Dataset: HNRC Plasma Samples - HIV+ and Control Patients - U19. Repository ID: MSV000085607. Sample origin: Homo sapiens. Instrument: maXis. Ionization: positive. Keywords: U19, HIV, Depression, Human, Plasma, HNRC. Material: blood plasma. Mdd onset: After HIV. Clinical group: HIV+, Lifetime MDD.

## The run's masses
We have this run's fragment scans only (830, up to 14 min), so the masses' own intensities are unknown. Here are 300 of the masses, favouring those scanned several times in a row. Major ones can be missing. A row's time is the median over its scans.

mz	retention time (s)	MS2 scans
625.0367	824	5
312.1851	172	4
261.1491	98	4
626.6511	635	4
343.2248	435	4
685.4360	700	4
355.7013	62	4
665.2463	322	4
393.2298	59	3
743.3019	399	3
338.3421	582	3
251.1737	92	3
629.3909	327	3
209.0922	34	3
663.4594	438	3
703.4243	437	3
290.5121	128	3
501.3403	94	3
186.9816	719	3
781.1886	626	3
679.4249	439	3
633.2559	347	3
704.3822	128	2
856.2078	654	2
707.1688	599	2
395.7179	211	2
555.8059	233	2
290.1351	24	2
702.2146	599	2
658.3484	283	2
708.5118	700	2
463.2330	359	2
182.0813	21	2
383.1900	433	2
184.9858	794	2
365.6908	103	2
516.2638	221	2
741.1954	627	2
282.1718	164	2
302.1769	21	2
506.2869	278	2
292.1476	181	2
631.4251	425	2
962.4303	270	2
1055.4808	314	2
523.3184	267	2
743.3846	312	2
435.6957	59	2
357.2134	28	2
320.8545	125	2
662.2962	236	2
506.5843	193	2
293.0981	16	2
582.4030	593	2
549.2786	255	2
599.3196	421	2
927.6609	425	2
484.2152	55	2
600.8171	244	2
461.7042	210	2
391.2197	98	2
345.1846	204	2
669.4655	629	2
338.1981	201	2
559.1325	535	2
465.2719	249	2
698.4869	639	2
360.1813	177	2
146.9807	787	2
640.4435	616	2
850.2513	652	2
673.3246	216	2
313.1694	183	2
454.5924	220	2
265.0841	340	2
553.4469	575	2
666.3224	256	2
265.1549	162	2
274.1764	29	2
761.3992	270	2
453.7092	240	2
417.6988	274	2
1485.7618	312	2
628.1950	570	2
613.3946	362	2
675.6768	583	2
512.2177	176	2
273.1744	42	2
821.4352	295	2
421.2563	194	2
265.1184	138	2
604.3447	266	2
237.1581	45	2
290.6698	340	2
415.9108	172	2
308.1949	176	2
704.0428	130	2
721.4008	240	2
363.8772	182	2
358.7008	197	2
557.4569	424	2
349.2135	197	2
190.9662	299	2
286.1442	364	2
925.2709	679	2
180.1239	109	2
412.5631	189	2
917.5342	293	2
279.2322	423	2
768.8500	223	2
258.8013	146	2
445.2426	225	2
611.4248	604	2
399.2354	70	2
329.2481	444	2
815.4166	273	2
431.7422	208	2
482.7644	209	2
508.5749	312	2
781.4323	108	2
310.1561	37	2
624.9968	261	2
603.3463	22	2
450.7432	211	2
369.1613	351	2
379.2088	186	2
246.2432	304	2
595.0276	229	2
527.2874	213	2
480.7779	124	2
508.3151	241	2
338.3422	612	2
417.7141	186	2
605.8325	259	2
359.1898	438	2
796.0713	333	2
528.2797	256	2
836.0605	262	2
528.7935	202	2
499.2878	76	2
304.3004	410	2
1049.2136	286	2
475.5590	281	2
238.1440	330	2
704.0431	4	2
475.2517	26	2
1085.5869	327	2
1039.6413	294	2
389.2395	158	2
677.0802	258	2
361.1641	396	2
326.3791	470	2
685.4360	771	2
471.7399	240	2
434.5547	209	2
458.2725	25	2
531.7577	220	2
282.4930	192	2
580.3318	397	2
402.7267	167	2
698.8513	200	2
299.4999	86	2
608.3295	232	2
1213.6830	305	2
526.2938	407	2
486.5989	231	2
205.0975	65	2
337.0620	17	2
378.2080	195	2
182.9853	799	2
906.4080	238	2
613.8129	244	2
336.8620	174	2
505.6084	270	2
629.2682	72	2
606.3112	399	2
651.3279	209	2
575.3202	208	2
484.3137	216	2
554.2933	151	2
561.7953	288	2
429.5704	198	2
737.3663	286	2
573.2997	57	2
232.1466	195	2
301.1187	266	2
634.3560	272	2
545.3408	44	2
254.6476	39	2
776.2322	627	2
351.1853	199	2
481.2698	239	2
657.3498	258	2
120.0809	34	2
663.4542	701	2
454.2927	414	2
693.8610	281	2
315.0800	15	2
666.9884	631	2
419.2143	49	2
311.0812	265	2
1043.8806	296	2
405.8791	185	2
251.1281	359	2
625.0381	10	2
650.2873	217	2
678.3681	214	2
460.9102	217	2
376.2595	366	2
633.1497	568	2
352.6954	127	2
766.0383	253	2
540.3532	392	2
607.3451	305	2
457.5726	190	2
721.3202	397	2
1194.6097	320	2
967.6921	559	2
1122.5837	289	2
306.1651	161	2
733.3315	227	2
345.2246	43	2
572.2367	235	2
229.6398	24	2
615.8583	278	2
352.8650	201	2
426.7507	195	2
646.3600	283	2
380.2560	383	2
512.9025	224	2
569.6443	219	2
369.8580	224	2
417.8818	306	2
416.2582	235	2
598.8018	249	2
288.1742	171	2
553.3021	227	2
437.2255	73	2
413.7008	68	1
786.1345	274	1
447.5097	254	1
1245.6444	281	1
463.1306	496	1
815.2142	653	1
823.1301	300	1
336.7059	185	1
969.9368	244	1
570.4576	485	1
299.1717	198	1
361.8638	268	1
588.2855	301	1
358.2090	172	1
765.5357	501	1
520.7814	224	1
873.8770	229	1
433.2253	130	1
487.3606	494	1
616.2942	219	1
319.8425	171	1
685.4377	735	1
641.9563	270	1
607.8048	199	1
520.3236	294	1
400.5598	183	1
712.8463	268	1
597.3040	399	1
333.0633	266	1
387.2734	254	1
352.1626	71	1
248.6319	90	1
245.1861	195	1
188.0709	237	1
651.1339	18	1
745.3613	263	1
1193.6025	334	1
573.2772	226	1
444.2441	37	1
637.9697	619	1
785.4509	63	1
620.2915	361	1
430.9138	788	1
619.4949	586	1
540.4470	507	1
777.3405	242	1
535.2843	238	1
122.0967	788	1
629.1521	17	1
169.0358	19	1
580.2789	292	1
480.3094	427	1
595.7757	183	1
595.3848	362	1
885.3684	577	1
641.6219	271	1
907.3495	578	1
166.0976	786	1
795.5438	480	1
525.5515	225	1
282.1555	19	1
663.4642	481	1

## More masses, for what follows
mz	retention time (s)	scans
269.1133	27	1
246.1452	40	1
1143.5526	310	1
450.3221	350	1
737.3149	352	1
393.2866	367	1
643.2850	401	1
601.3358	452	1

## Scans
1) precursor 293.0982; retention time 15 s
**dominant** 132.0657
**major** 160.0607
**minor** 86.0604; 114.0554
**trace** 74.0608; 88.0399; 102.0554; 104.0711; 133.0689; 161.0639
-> C10H16N2O8, seen as [M+H]+. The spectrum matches EDTA, O=C(O)CN(CCN(CC(=O)O)CC(=O)O)CC(=O)O (MSI level 2). A positional isomer or stereoisomer could give the same spectrum.
Peak formulas, by exact mass:
74.0608: C3H8NO+
86.0604: C4H8NO+
88.0399: C3H6NO2+
102.0554: C4H8NO2+
104.0711: C4H10NO2+
114.0554: C5H8NO2+
132.0657: C5H10NO3+
160.0607: C6H10NO4+

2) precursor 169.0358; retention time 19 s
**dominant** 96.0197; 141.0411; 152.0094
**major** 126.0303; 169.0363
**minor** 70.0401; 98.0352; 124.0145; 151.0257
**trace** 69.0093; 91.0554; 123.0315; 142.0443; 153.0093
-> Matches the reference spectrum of Uric acid. Formula C5H4N4O3, ion [M+H]+, structure O=c1[nH]c(=O)c2[nH]c(=O)[nH]c2[nH]1.
Peak formulas, by exact mass:
69.0093: C2HN2O+
96.0197: C3H2N3O+
98.0352: C3H4N3O+
124.0145: C4H2N3O2+
126.0303: C4H4N3O2+
141.0411: C4H5N4O2+
151.0257: C5H3N4O2+
169.0363: precursor

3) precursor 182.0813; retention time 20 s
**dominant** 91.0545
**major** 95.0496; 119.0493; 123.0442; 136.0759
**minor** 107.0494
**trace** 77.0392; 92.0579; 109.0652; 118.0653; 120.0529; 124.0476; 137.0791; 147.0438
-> Tyrosine, C9H11NO3, [M+H]+, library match (level 2). SMILES NC(Cc1ccc(O)cc1)C(=O)O A positional isomer or stereoisomer could give the same spectrum.
Peak formulas, by exact mass:
77.0392: C6H5+ phenyl
91.0545: C7H7+ benzyl/tropylium
95.0496: C6H7O+
107.0494: C7H7O+ hydroxybenzyl
109.0652: C7H9O+
118.0653: C8H8N+
119.0493: C8H7O+
123.0442: C7H7O2+
136.0759: C8H10NO+ tyrosine immonium
147.0438: C9H7O2+

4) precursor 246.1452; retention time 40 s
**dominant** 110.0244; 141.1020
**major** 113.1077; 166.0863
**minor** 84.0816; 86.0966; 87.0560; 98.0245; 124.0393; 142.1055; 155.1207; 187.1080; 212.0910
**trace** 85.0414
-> [M+H]+ of C10H19N3O4; a weak lead is Asn-Leu, CC(C)CC(NC(=O)C(N)CC(N)=O)C(=O)O or something close to it. Class: Carboxylic acids and derivatives.
Peak formulas, by exact mass:
84.0816: C5H10N+
86.0966: C5H12N+
87.0560: C3H7N2O+
98.0245: C4H4NO2+
110.0244: C5H4NO2+
113.1077: C6H13N2+
124.0393: C6H6NO2+
141.1020: C7H13N2O+
166.0863: C9H12NO2+
187.1080: C8H15N2O3+

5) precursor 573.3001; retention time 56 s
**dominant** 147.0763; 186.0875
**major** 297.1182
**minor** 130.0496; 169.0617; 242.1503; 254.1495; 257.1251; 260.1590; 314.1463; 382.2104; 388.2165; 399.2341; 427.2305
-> [M+H]+ of C23H40N8O9; a weak lead is CCC(C)C(NC(=O)CNC(=O)C(N)CCC(N)=O)C(=O)NC(C)C(=O)NCC(=O)NC(CCC(N)=O)C(=O)O or something close to it.
Peak formulas, by exact mass:
130.0496: C5H8NO3+
147.0763: C5H11N2O3+
169.0617: C7H9N2O3+
186.0875: C7H12N3O3+
242.1503: C11H20N3O3+
254.1495: C12H20N3O3+
297.1182: C11H21O9+
314.1463: C12H20N5O5+
427.2305: C18H31N6O6+

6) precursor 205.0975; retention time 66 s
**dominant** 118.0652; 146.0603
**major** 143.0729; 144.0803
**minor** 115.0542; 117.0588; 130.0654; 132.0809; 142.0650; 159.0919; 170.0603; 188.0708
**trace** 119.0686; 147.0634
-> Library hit: Tryptophan; C11H12N2O2; [M+H]+; NC(Cc1c[nH]c2ccccc12)C(=O)O. Regioisomers cannot be ruled out by MS2.
Peak formulas, by exact mass:
115.0542: C9H7+
118.0652: C8H8N+
130.0654: C9H8N+ indolylmethyl (quinolinium)
132.0809: C9H10N+
142.0650: C10H8N+
143.0729: C10H9N+•
144.0803: C10H10N+
146.0603: C9H8NO+
159.0919: C10H11N2+ tryptophan immonium
170.0603: C11H8NO+
188.0708: C11H10NO2+

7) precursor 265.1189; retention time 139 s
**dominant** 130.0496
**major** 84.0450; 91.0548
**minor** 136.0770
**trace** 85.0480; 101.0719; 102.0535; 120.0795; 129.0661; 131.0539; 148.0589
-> Level 2: Phenylacetylglutamine | C13H16N2O4 | [M+H]+ | N=C(O)CCC(N=C(O)Cc1ccccc1)C(=O)O.
Peak formulas, by exact mass:
84.0450: C4H6NO+
91.0548: C7H7+ benzyl/tropylium
101.0719: C4H9N2O+
129.0661: C5H9N2O2+
130.0496: C5H8NO3+

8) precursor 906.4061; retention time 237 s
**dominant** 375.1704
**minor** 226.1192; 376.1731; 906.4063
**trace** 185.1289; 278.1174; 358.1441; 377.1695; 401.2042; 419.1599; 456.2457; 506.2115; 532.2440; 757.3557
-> [M+H]+ of C37H63N9O13S2; a weak lead is CSCCC(NC(=O)C(CCC(N)=O)NC(=O)C1CCCN1C(=O)C(CCSC)NC(=O)C(CC(=O)O)NC(=O)C(NC(=O)C(CC(C)C)NC(=O)C(C)N)C(C)O)C(=O)O or something close to it.
Peak formulas, by exact mass:
185.1289: C9H17N2O2+
906.4063: precursor
Ranked candidates for C37H63N9O13S2 [M+H]+:
CSCCC(NC(=O)C(CCC(N)=O)NC(=O)C1CCCN1C(=O)C(CCSC)NC(=O)C(CC(=O)O)NC(=O)C(NC(=O)C(CC(C)C)NC(=O)C(C)N)C(C)O)C(=O)O 0.40
CSCCC(NC(=O)C(CCC(N)=O)NC(=O)C1CCCN1C(=O)C(CCSC)NC(=O)C(CC(=O)O)NC(=O)C(NC(=O)C(C)NC(=O)C(N)CC(C)C)C(C)O)C(=O)O (in silico) 0.03
not listed 0.57

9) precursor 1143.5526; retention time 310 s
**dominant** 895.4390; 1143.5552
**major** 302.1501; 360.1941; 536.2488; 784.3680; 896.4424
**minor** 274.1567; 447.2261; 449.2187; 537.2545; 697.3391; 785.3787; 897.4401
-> [M+H]+ of C57H78N10O13S; a weak lead is CSCCC(NC(=O)C1CCCN1C(=O)C(CO)NC(=O)C(Cc1ccccc1)NC(=O)C(Cc1ccccc1)NC(=O)CNC(=O)C1CCCN1C(=O)C(Cc1ccccc1)NC(=O)C(N)C(C)O)C(=O)NC(CC(C)C)C(=O)O or something close to it.
Ranked candidates for C57H78N10O13S [M+H]+:
CSCCC(NC(=O)C1CCCN1C(=O)C(CO)NC(=O)C(Cc1ccccc1)NC(=O)C(Cc1ccccc1)NC(=O)CNC(=O)C1CCCN1C(=O)C(Cc1ccccc1)NC(=O)C(N)C(C)O)C(=O)NC(CC(C)C)C(=O)O 0.11
not listed 0.89

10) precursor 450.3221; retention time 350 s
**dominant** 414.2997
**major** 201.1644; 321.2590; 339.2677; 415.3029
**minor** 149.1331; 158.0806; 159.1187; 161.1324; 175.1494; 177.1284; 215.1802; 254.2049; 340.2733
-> [M+H]+ of C26H43NO5, probably Glycoursodeoxycholic acid, CC(CCC(=O)NCC(=O)O)C1CCC2C3C(O)CC4CC(O)CCC4(C)C3CCC12C.
Peak formulas, by exact mass:
149.1331: C11H17+
158.0806: C7H12NO3+
161.1324: C12H17+
177.1284: C12H17O+
201.1644: C15H21+
215.1802: C16H23+
321.2590: C24H33+
339.2677: C24H35O+
414.2997: C26H40NO3+
Ranked candidates for C26H43NO5 [M+H]+:
Glycoursodeoxycholic acid, CC(CCC(=O)NCC(=O)O)C1CCC2C3C(O)CC4CC(O)CCC4(C)C3CCC12C 0.83
glycodeoxycholic acid, CC(CCC(=O)NCC(=O)O)C1CCC2C3CCC4CC(O)CCC4(C)C3CC(O)C12C 0.03
not listed 0.14

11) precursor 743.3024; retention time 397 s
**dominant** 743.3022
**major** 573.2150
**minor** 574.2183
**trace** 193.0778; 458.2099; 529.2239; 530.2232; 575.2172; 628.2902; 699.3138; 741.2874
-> Neutral formula C37H48N6O5S2 ([M+Na]+); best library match Ritonavir, SMILES CC(C)c1nc(CN(C)C(=O)NC(C(=O)NC(Cc2ccccc2)CC(O)C(Cc2ccccc2)NC(=O)OCc2cncs2)C(C)C)cs1. Isomers are not excluded.
Peak formulas, by exact mass:
193.0778: C8H14N2NaS+
743.3022: precursor

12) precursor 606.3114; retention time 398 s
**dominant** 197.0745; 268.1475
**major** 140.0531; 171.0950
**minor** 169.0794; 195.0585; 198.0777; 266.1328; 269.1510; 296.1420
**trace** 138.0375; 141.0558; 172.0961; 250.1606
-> [M+H]+ of C33H43N5O4S, probably CC(C)c1nc(CN(C)C(=O)NC(C(=O)NC(Cc2ccccc2)CC2OC(=O)NC2Cc2ccccc2)C(C)C)cs1.
Peak formulas, by exact mass:
138.0375: C7H8NS+
140.0531: C7H10NS+
169.0794: C8H13N2S+
171.0950: C8H15N2S+
195.0585: C9H11N2OS+
197.0745: C9H13N2OS+
266.1328: C13H20N3OS+
268.1475: C13H22N3OS+
296.1420: C14H22N3O2S+
Ranked candidates for C33H43N5O4S [M+H]+:
CC(C)c1nc(CN(C)C(=O)NC(C(=O)NC(Cc2ccccc2)CC2OC(=O)NC2Cc2ccccc2)C(C)C)cs1 0.76
not listed 0.24

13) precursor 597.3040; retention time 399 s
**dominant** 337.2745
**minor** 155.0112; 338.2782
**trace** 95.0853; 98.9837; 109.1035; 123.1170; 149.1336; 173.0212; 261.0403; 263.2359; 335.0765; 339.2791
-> A weak lead: LPI 18:2, C27H49O12P, [M+H]+.
Peak formulas, by exact mass:
98.9837: H4O4P+
155.0112: C3H8O5P+
173.0212: C3H10O6P+
261.0403: C13H9O6+
337.2745: C21H37O3+

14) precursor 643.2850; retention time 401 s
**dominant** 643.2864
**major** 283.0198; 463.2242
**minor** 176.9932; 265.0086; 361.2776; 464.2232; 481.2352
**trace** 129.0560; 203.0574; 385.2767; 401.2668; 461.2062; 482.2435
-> A weak lead: LPI 20:4, C29H49O12P, [M+Na]+.
Peak formulas, by exact mass:
176.9932: C3H7NaO5P+
265.0086: C6H11NaO8P+
283.0198: C6H13NaO9P+
461.2062: C23H35NaO6P+
463.2242: C23H37NaO6P+
481.2352: C25H38O7P+
643.2864: precursor

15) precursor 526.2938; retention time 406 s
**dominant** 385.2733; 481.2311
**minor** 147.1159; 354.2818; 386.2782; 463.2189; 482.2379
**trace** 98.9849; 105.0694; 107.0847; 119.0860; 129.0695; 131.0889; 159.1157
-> Level 3: LPE 22:6 | C27H44NO7P | [M+H]+. The chain is known only by its carbons and double bonds.
Peak formulas, by exact mass:
98.9849: H4O4P+
105.0694: C8H9+
107.0847: C8H11+
119.0860: C9H11+
129.0695: C10H9+
385.2733: C25H37O3+

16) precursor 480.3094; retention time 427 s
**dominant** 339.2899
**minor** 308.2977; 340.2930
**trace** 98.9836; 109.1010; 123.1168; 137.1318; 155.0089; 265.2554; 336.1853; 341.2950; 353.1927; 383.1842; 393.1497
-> Lipid: LPE 18:1 (C23H46NO7P, [M+H]+). Double-bond position and branching are not determined.
Peak formulas, by exact mass:
98.9836: H4O4P+
339.2899: C21H39O3+

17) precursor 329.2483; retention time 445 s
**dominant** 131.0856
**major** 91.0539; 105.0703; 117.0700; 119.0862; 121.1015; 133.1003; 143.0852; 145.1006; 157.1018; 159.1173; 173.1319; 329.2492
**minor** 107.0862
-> Likely the lipid FA 22:6 (C22H32O2, [M+H]+).
Peak formulas, by exact mass:
91.0539: C7H7+
105.0703: C8H9+
107.0862: C8H11+
117.0700: C9H9+
119.0862: C9H11+
121.1015: C9H13+
131.0856: C10H11+
143.0852: C11H11+
145.1006: C11H13+
157.1018: C12H13+
159.1173: C12H15+
173.1319: C13H17+
329.2492: precursor

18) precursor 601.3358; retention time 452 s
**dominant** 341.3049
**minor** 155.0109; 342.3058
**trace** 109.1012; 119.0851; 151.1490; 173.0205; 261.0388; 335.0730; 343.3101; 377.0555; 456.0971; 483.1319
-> Likely the lipid LPI 18:0 (C27H53O12P, [M+H]+).
Peak formulas, by exact mass:
109.1012: C8H13+
119.0851: C9H11+
155.0109: C3H8O5P+
173.0205: C3H10O6P+
261.0388: C13H9O6+
341.3049: C21H41O3+

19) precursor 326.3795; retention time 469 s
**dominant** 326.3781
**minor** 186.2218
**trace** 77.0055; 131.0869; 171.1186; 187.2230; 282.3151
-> [M]+ of C22H48N; a weak lead is Didecyl-dimethylammonium, CCCCCCCCCC[N+](C)(C)CCCCCCCCCC or something close to it.
Peak formulas, by exact mass:
186.2218: C12H28N+
282.3151: C19H40N+
326.3781: precursor

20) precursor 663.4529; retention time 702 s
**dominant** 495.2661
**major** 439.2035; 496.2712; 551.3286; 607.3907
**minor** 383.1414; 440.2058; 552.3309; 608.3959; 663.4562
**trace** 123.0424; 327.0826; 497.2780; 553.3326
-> C42H63O4P, seen as [M+H]+. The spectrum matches Tris(2,4-di-tert-butylphenyl)phosphate, c1(OP(=O)(Oc2ccc(C(C)(C)C)cc2C(C)(C)C)Oc2ccc(C(C)(C)C)cc2C(C)(C)C)ccc(C(C)(C)C)cc1C(C)(C)C (MSI level 2).
Peak formulas, by exact mass:
383.1414: C22H24O4P+
439.2035: C26H32O4P+
495.2661: C30H40O4P+
551.3286: C34H48O4P+
607.3907: C38H56O4P+
663.4562: precursor

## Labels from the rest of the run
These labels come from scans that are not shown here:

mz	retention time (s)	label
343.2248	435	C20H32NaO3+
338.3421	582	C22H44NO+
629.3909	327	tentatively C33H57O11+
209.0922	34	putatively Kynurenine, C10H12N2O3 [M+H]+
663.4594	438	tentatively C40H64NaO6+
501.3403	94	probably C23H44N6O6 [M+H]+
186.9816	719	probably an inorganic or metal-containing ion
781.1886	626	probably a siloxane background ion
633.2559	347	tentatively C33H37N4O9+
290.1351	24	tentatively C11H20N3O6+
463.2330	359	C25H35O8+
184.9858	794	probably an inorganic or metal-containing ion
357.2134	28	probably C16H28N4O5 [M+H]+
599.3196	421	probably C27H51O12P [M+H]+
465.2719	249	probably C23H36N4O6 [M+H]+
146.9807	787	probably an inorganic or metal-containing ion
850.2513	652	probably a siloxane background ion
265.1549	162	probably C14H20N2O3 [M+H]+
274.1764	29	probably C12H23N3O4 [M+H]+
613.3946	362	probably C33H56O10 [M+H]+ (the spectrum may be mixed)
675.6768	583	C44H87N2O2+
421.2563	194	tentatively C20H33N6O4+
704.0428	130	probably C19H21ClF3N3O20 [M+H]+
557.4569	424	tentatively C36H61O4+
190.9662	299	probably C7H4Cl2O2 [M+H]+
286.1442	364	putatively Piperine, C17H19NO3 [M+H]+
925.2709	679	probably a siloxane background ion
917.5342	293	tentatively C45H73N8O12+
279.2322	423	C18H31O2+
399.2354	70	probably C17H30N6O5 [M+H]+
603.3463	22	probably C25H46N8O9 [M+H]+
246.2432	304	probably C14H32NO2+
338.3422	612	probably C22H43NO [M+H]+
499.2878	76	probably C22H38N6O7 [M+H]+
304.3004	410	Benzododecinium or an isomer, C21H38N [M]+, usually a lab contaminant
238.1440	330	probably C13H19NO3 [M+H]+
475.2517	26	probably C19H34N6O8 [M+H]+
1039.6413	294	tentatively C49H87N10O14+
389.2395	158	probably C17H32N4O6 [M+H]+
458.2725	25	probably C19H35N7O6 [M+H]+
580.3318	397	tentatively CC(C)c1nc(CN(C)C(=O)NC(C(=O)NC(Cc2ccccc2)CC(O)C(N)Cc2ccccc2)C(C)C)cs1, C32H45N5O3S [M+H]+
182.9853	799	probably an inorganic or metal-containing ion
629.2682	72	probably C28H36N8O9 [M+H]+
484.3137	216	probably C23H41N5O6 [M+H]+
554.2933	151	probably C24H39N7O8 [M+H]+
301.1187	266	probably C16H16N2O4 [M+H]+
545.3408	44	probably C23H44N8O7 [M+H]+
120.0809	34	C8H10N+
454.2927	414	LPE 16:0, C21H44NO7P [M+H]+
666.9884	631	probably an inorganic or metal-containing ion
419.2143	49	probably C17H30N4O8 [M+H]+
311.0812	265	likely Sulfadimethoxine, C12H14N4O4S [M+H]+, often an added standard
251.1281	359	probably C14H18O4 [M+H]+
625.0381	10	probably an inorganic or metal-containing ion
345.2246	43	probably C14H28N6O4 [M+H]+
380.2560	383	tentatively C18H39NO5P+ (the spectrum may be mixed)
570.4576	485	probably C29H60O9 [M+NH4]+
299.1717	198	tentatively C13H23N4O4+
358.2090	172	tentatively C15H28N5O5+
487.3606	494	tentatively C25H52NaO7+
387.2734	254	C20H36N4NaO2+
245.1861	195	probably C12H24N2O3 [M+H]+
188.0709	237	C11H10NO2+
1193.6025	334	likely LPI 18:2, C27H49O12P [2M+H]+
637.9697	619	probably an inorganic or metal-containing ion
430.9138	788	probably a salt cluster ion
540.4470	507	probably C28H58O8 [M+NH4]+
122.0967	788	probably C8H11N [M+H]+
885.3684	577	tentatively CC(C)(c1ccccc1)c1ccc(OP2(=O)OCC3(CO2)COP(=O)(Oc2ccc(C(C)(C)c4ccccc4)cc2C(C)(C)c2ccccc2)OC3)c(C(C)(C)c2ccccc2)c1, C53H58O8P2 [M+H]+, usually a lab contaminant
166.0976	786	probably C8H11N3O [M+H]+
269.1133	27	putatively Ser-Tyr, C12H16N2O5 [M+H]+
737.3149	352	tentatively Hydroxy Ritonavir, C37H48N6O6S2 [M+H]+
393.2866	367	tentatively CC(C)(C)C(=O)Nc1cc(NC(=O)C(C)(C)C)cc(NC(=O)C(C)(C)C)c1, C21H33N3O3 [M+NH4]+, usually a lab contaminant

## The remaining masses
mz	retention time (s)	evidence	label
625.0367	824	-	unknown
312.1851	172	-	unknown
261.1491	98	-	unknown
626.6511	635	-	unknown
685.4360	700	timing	probably [M+Na]+ of the molecule that gives 663.4542 (putatively Tris(2,4-di-tert-butylphenyl)phosphate), usually a lab contaminant
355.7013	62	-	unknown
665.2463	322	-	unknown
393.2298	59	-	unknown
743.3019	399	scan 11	putatively Ritonavir, C37H48N6O5S2 [M+Na]+
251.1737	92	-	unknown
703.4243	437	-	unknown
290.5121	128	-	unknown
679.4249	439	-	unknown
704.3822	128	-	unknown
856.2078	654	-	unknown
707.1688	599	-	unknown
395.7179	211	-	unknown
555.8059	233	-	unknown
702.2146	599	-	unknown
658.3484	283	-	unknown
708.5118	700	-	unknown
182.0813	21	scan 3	putatively Tyrosine, C9H11NO3 [M+H]+
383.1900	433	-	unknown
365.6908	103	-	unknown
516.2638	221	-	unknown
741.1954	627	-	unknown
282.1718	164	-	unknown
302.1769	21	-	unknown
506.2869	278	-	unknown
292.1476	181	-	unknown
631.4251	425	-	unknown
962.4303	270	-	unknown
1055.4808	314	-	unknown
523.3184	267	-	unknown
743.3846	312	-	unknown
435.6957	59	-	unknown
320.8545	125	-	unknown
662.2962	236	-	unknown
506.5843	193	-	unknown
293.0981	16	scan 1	putatively EDTA, C10H16N2O8 [M+H]+, usually a lab contaminant
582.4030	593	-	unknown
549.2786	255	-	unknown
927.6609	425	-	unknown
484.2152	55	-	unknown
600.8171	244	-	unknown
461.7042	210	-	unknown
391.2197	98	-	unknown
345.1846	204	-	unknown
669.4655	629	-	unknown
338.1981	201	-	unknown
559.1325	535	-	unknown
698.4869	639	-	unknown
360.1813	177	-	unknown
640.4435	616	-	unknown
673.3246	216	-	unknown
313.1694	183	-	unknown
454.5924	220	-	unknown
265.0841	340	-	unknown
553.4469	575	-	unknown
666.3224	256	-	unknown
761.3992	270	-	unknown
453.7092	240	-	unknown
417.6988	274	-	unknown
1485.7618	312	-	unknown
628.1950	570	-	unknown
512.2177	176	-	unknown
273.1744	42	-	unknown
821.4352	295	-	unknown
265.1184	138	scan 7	putatively Phenylacetylglutamine, C13H16N2O4 [M+H]+
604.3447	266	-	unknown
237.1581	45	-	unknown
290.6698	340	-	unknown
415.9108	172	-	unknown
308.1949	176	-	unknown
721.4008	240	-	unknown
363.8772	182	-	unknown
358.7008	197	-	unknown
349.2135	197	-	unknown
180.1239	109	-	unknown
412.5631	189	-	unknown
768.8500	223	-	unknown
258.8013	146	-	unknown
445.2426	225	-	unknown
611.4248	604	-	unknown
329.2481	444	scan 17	likely FA 22:6, C22H32O2 [M+H]+
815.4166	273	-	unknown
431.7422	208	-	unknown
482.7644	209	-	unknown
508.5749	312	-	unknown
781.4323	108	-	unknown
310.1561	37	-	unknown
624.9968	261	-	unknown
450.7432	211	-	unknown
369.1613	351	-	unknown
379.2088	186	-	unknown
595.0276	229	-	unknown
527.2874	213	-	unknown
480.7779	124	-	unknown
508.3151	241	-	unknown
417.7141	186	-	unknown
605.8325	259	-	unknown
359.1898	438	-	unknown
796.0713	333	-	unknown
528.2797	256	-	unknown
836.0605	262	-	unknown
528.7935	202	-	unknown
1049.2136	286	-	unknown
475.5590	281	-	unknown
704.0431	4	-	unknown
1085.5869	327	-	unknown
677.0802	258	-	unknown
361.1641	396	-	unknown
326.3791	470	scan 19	tentatively Didecyl-dimethylammonium or an isomer, C22H48N [M]+, usually a lab contaminant
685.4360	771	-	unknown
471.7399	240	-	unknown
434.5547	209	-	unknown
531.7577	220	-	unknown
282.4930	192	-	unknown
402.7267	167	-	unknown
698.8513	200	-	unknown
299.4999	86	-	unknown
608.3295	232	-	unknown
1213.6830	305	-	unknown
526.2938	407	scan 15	LPE 22:6, C27H44NO7P [M+H]+
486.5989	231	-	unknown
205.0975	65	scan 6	putatively Tryptophan, C11H12N2O2 [M+H]+
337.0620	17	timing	probably [M+2Na-H]+ of the molecule that gives 293.0981 (putatively EDTA), usually a lab contaminant
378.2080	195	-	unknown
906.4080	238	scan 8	tentatively CSCCC(NC(=O)C(CCC(N)=O)NC(=O)C1CCCN1C(=O)C(CCSC)NC(=O)C(CC(=O)O)NC(=O)C(NC(=O)C(CC(C)C)NC(=O)C(C)N)C(C)O)C(=O)O or an isomer, C37H63N9O13S2 [M+H]+
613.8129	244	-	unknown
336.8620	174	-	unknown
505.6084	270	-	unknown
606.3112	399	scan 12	likely CC(C)c1nc(CN(C)C(=O)NC(C(=O)NC(Cc2ccccc2)CC2OC(=O)NC2Cc2ccccc2)C(C)C)cs1, C33H43N5O4S [M+H]+
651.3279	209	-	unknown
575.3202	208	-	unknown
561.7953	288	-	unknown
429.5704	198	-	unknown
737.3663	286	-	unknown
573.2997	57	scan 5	tentatively CCC(C)C(NC(=O)CNC(=O)C(N)CCC(N)=O)C(=O)NC(C)C(=O)NCC(=O)NC(CCC(N)=O)C(=O)O or an isomer, C23H40N8O9 [M+H]+
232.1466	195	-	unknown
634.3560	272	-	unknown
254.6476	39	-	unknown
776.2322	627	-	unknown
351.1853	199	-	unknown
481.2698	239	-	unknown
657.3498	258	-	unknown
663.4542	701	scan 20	putatively Tris(2,4-di-tert-butylphenyl)phosphate, C42H63O4P [M+H]+, usually a lab contaminant
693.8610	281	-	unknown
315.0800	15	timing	probably [M+Na]+ of the molecule that gives 293.0981 (putatively EDTA), usually a lab contaminant
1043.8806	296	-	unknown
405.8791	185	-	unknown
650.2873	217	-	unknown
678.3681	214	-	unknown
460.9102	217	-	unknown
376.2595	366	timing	probably [M+H]+ of the molecule that gives 393.2866 (C21H33N3O3), usually a lab contaminant
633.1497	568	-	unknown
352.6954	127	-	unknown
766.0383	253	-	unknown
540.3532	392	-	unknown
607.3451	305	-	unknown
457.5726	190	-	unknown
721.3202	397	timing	probably [M+H]+ of the molecule that gives 743.3019 (putatively Ritonavir)
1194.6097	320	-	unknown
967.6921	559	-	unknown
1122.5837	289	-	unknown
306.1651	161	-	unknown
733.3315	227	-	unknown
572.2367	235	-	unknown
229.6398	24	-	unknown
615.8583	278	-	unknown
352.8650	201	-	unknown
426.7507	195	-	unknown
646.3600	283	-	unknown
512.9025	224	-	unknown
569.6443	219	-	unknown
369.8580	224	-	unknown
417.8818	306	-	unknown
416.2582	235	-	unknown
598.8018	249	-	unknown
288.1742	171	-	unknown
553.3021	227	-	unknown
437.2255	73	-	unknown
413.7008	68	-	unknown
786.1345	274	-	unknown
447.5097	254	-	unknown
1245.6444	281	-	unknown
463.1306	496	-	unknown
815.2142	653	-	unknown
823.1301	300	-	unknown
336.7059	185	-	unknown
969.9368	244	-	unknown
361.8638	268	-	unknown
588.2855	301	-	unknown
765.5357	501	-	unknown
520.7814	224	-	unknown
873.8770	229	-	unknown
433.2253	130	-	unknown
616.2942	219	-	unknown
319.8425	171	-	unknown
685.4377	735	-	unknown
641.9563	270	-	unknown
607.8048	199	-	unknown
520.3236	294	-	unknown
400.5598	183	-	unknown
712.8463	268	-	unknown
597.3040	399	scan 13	tentatively LPI 18:2, C27H49O12P [M+H]+
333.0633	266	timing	probably [M+Na]+ of the molecule that gives 311.0812 (likely Sulfadimethoxine), often an added standard
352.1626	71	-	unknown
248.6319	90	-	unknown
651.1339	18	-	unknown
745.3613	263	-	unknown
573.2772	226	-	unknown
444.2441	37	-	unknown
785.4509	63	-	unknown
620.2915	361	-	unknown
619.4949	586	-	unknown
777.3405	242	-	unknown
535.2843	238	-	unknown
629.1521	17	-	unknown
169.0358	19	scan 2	putatively Uric acid, C5H4N4O3 [M+H]+
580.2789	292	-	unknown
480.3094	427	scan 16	LPE 18:1, C23H46NO7P [M+H]+
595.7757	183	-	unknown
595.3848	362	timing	probably [M+H-H2O]+ of the molecule that gives 613.3946 (C33H56O10)
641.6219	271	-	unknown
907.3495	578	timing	probably [M+Na]+ of the molecule that gives 885.3684 (C53H58O8P2), usually a lab contaminant
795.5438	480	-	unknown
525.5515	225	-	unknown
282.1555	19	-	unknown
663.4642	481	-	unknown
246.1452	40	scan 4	tentatively Asn-Leu or an isomer, C10H19N3O4 [M+H]+
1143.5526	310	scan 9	tentatively CSCCC(NC(=O)C1CCCN1C(=O)C(CO)NC(=O)C(Cc1ccccc1)NC(=O)C(Cc1ccccc1)NC(=O)CNC(=O)C1CCCN1C(=O)C(Cc1ccccc1)NC(=O)C(N)C(C)O)C(=O)NC(CC(C)C)C(=O)O or an isomer, C57H78N10O13S [M+H]+
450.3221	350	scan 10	likely Glycoursodeoxycholic acid, C26H43NO5 [M+H]+
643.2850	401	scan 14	tentatively LPI 20:4, C29H49O12P [M+Na]+
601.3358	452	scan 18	likely LPI 18:0, C27H53O12P [M+H]+

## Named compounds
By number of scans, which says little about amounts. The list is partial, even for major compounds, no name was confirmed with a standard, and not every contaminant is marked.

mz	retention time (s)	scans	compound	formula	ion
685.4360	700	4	putatively Tris(2,4-di-tert-butylphenyl)phosphate, usually a lab contaminant	C42H63O4P	probably [M+Na]+
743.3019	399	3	putatively Ritonavir	C37H48N6O5S2	[M+Na]+
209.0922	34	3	putatively Kynurenine	C10H12N2O3	[M+H]+
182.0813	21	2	putatively Tyrosine	C9H11NO3	[M+H]+
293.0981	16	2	putatively EDTA, usually a lab contaminant	C10H16N2O8	[M+H]+
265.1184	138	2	putatively Phenylacetylglutamine	C13H16N2O4	[M+H]+
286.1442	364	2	putatively Piperine	C17H19NO3	[M+H]+
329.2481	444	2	likely FA 22:6	C22H32O2	[M+H]+
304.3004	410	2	Benzododecinium or an isomer, usually a lab contaminant	C21H38N	[M]+
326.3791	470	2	tentatively Didecyl-dimethylammonium or an isomer, usually a lab contaminant	C22H48N	[M]+
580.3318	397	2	tentatively CC(C)c1nc(CN(C)C(=O)NC(C(=O)NC(Cc2ccccc2)CC(O)C(N)Cc2ccccc2)C(C)C)cs1	C32H45N5O3S	[M+H]+
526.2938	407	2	LPE 22:6	C27H44NO7P	[M+H]+
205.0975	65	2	putatively Tryptophan	C11H12N2O2	[M+H]+
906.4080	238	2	tentatively CSCCC(NC(=O)C(CCC(N)=O)NC(=O)C1CCCN1C(=O)C(CCSC)NC(=O)C(CC(=O)O)NC(=O)C(NC(=O)C(CC(C)C)NC(=O)C(C)N)C(C)O)C(=O)O or an isomer	C37H63N9O13S2	[M+H]+
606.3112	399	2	likely CC(C)c1nc(CN(C)C(=O)NC(C(=O)NC(Cc2ccccc2)CC2OC(=O)NC2Cc2ccccc2)C(C)C)cs1	C33H43N5O4S	[M+H]+
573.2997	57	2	tentatively CCC(C)C(NC(=O)CNC(=O)C(N)CCC(N)=O)C(=O)NC(C)C(=O)NCC(=O)NC(CCC(N)=O)C(=O)O or an isomer	C23H40N8O9	[M+H]+
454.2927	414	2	LPE 16:0	C21H44NO7P	[M+H]+
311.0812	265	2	likely Sulfadimethoxine, often an added standard	C12H14N4O4S	[M+H]+
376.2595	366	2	tentatively CC(C)(C)C(=O)Nc1cc(NC(=O)C(C)(C)C)cc(NC(=O)C(C)(C)C)c1, usually a lab contaminant	C21H33N3O3	probably [M+H]+
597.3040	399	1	tentatively LPI 18:2	C27H49O12P	[M+H]+
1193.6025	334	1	likely LPI 18:2	C27H49O12P	[2M+H]+
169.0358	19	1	putatively Uric acid	C5H4N4O3	[M+H]+
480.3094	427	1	LPE 18:1	C23H46NO7P	[M+H]+
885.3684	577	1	tentatively CC(C)(c1ccccc1)c1ccc(OP2(=O)OCC3(CO2)COP(=O)(Oc2ccc(C(C)(C)c4ccccc4)cc2C(C)(C)c2ccccc2)OC3)c(C(C)(C)c2ccccc2)c1, usually a lab contaminant	C53H58O8P2	[M+H]+
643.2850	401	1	tentatively LPI 20:4	C29H49O12P	[M+Na]+
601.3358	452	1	likely LPI 18:0	C27H53O12P	[M+H]+
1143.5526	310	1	tentatively CSCCC(NC(=O)C1CCCN1C(=O)C(CO)NC(=O)C(Cc1ccccc1)NC(=O)C(Cc1ccccc1)NC(=O)CNC(=O)C1CCCN1C(=O)C(Cc1ccccc1)NC(=O)C(N)C(C)O)C(=O)NC(CC(C)C)C(=O)O or an isomer	C57H78N10O13S	[M+H]+
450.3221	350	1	likely Glycoursodeoxycholic acid	C26H43NO5	[M+H]+
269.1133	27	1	putatively Ser-Tyr	C12H16N2O5	[M+H]+
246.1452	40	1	tentatively Asn-Leu or an isomer	C10H19N3O4	[M+H]+
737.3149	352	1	tentatively Hydroxy Ritonavir	C37H48N6O6S2	[M+H]+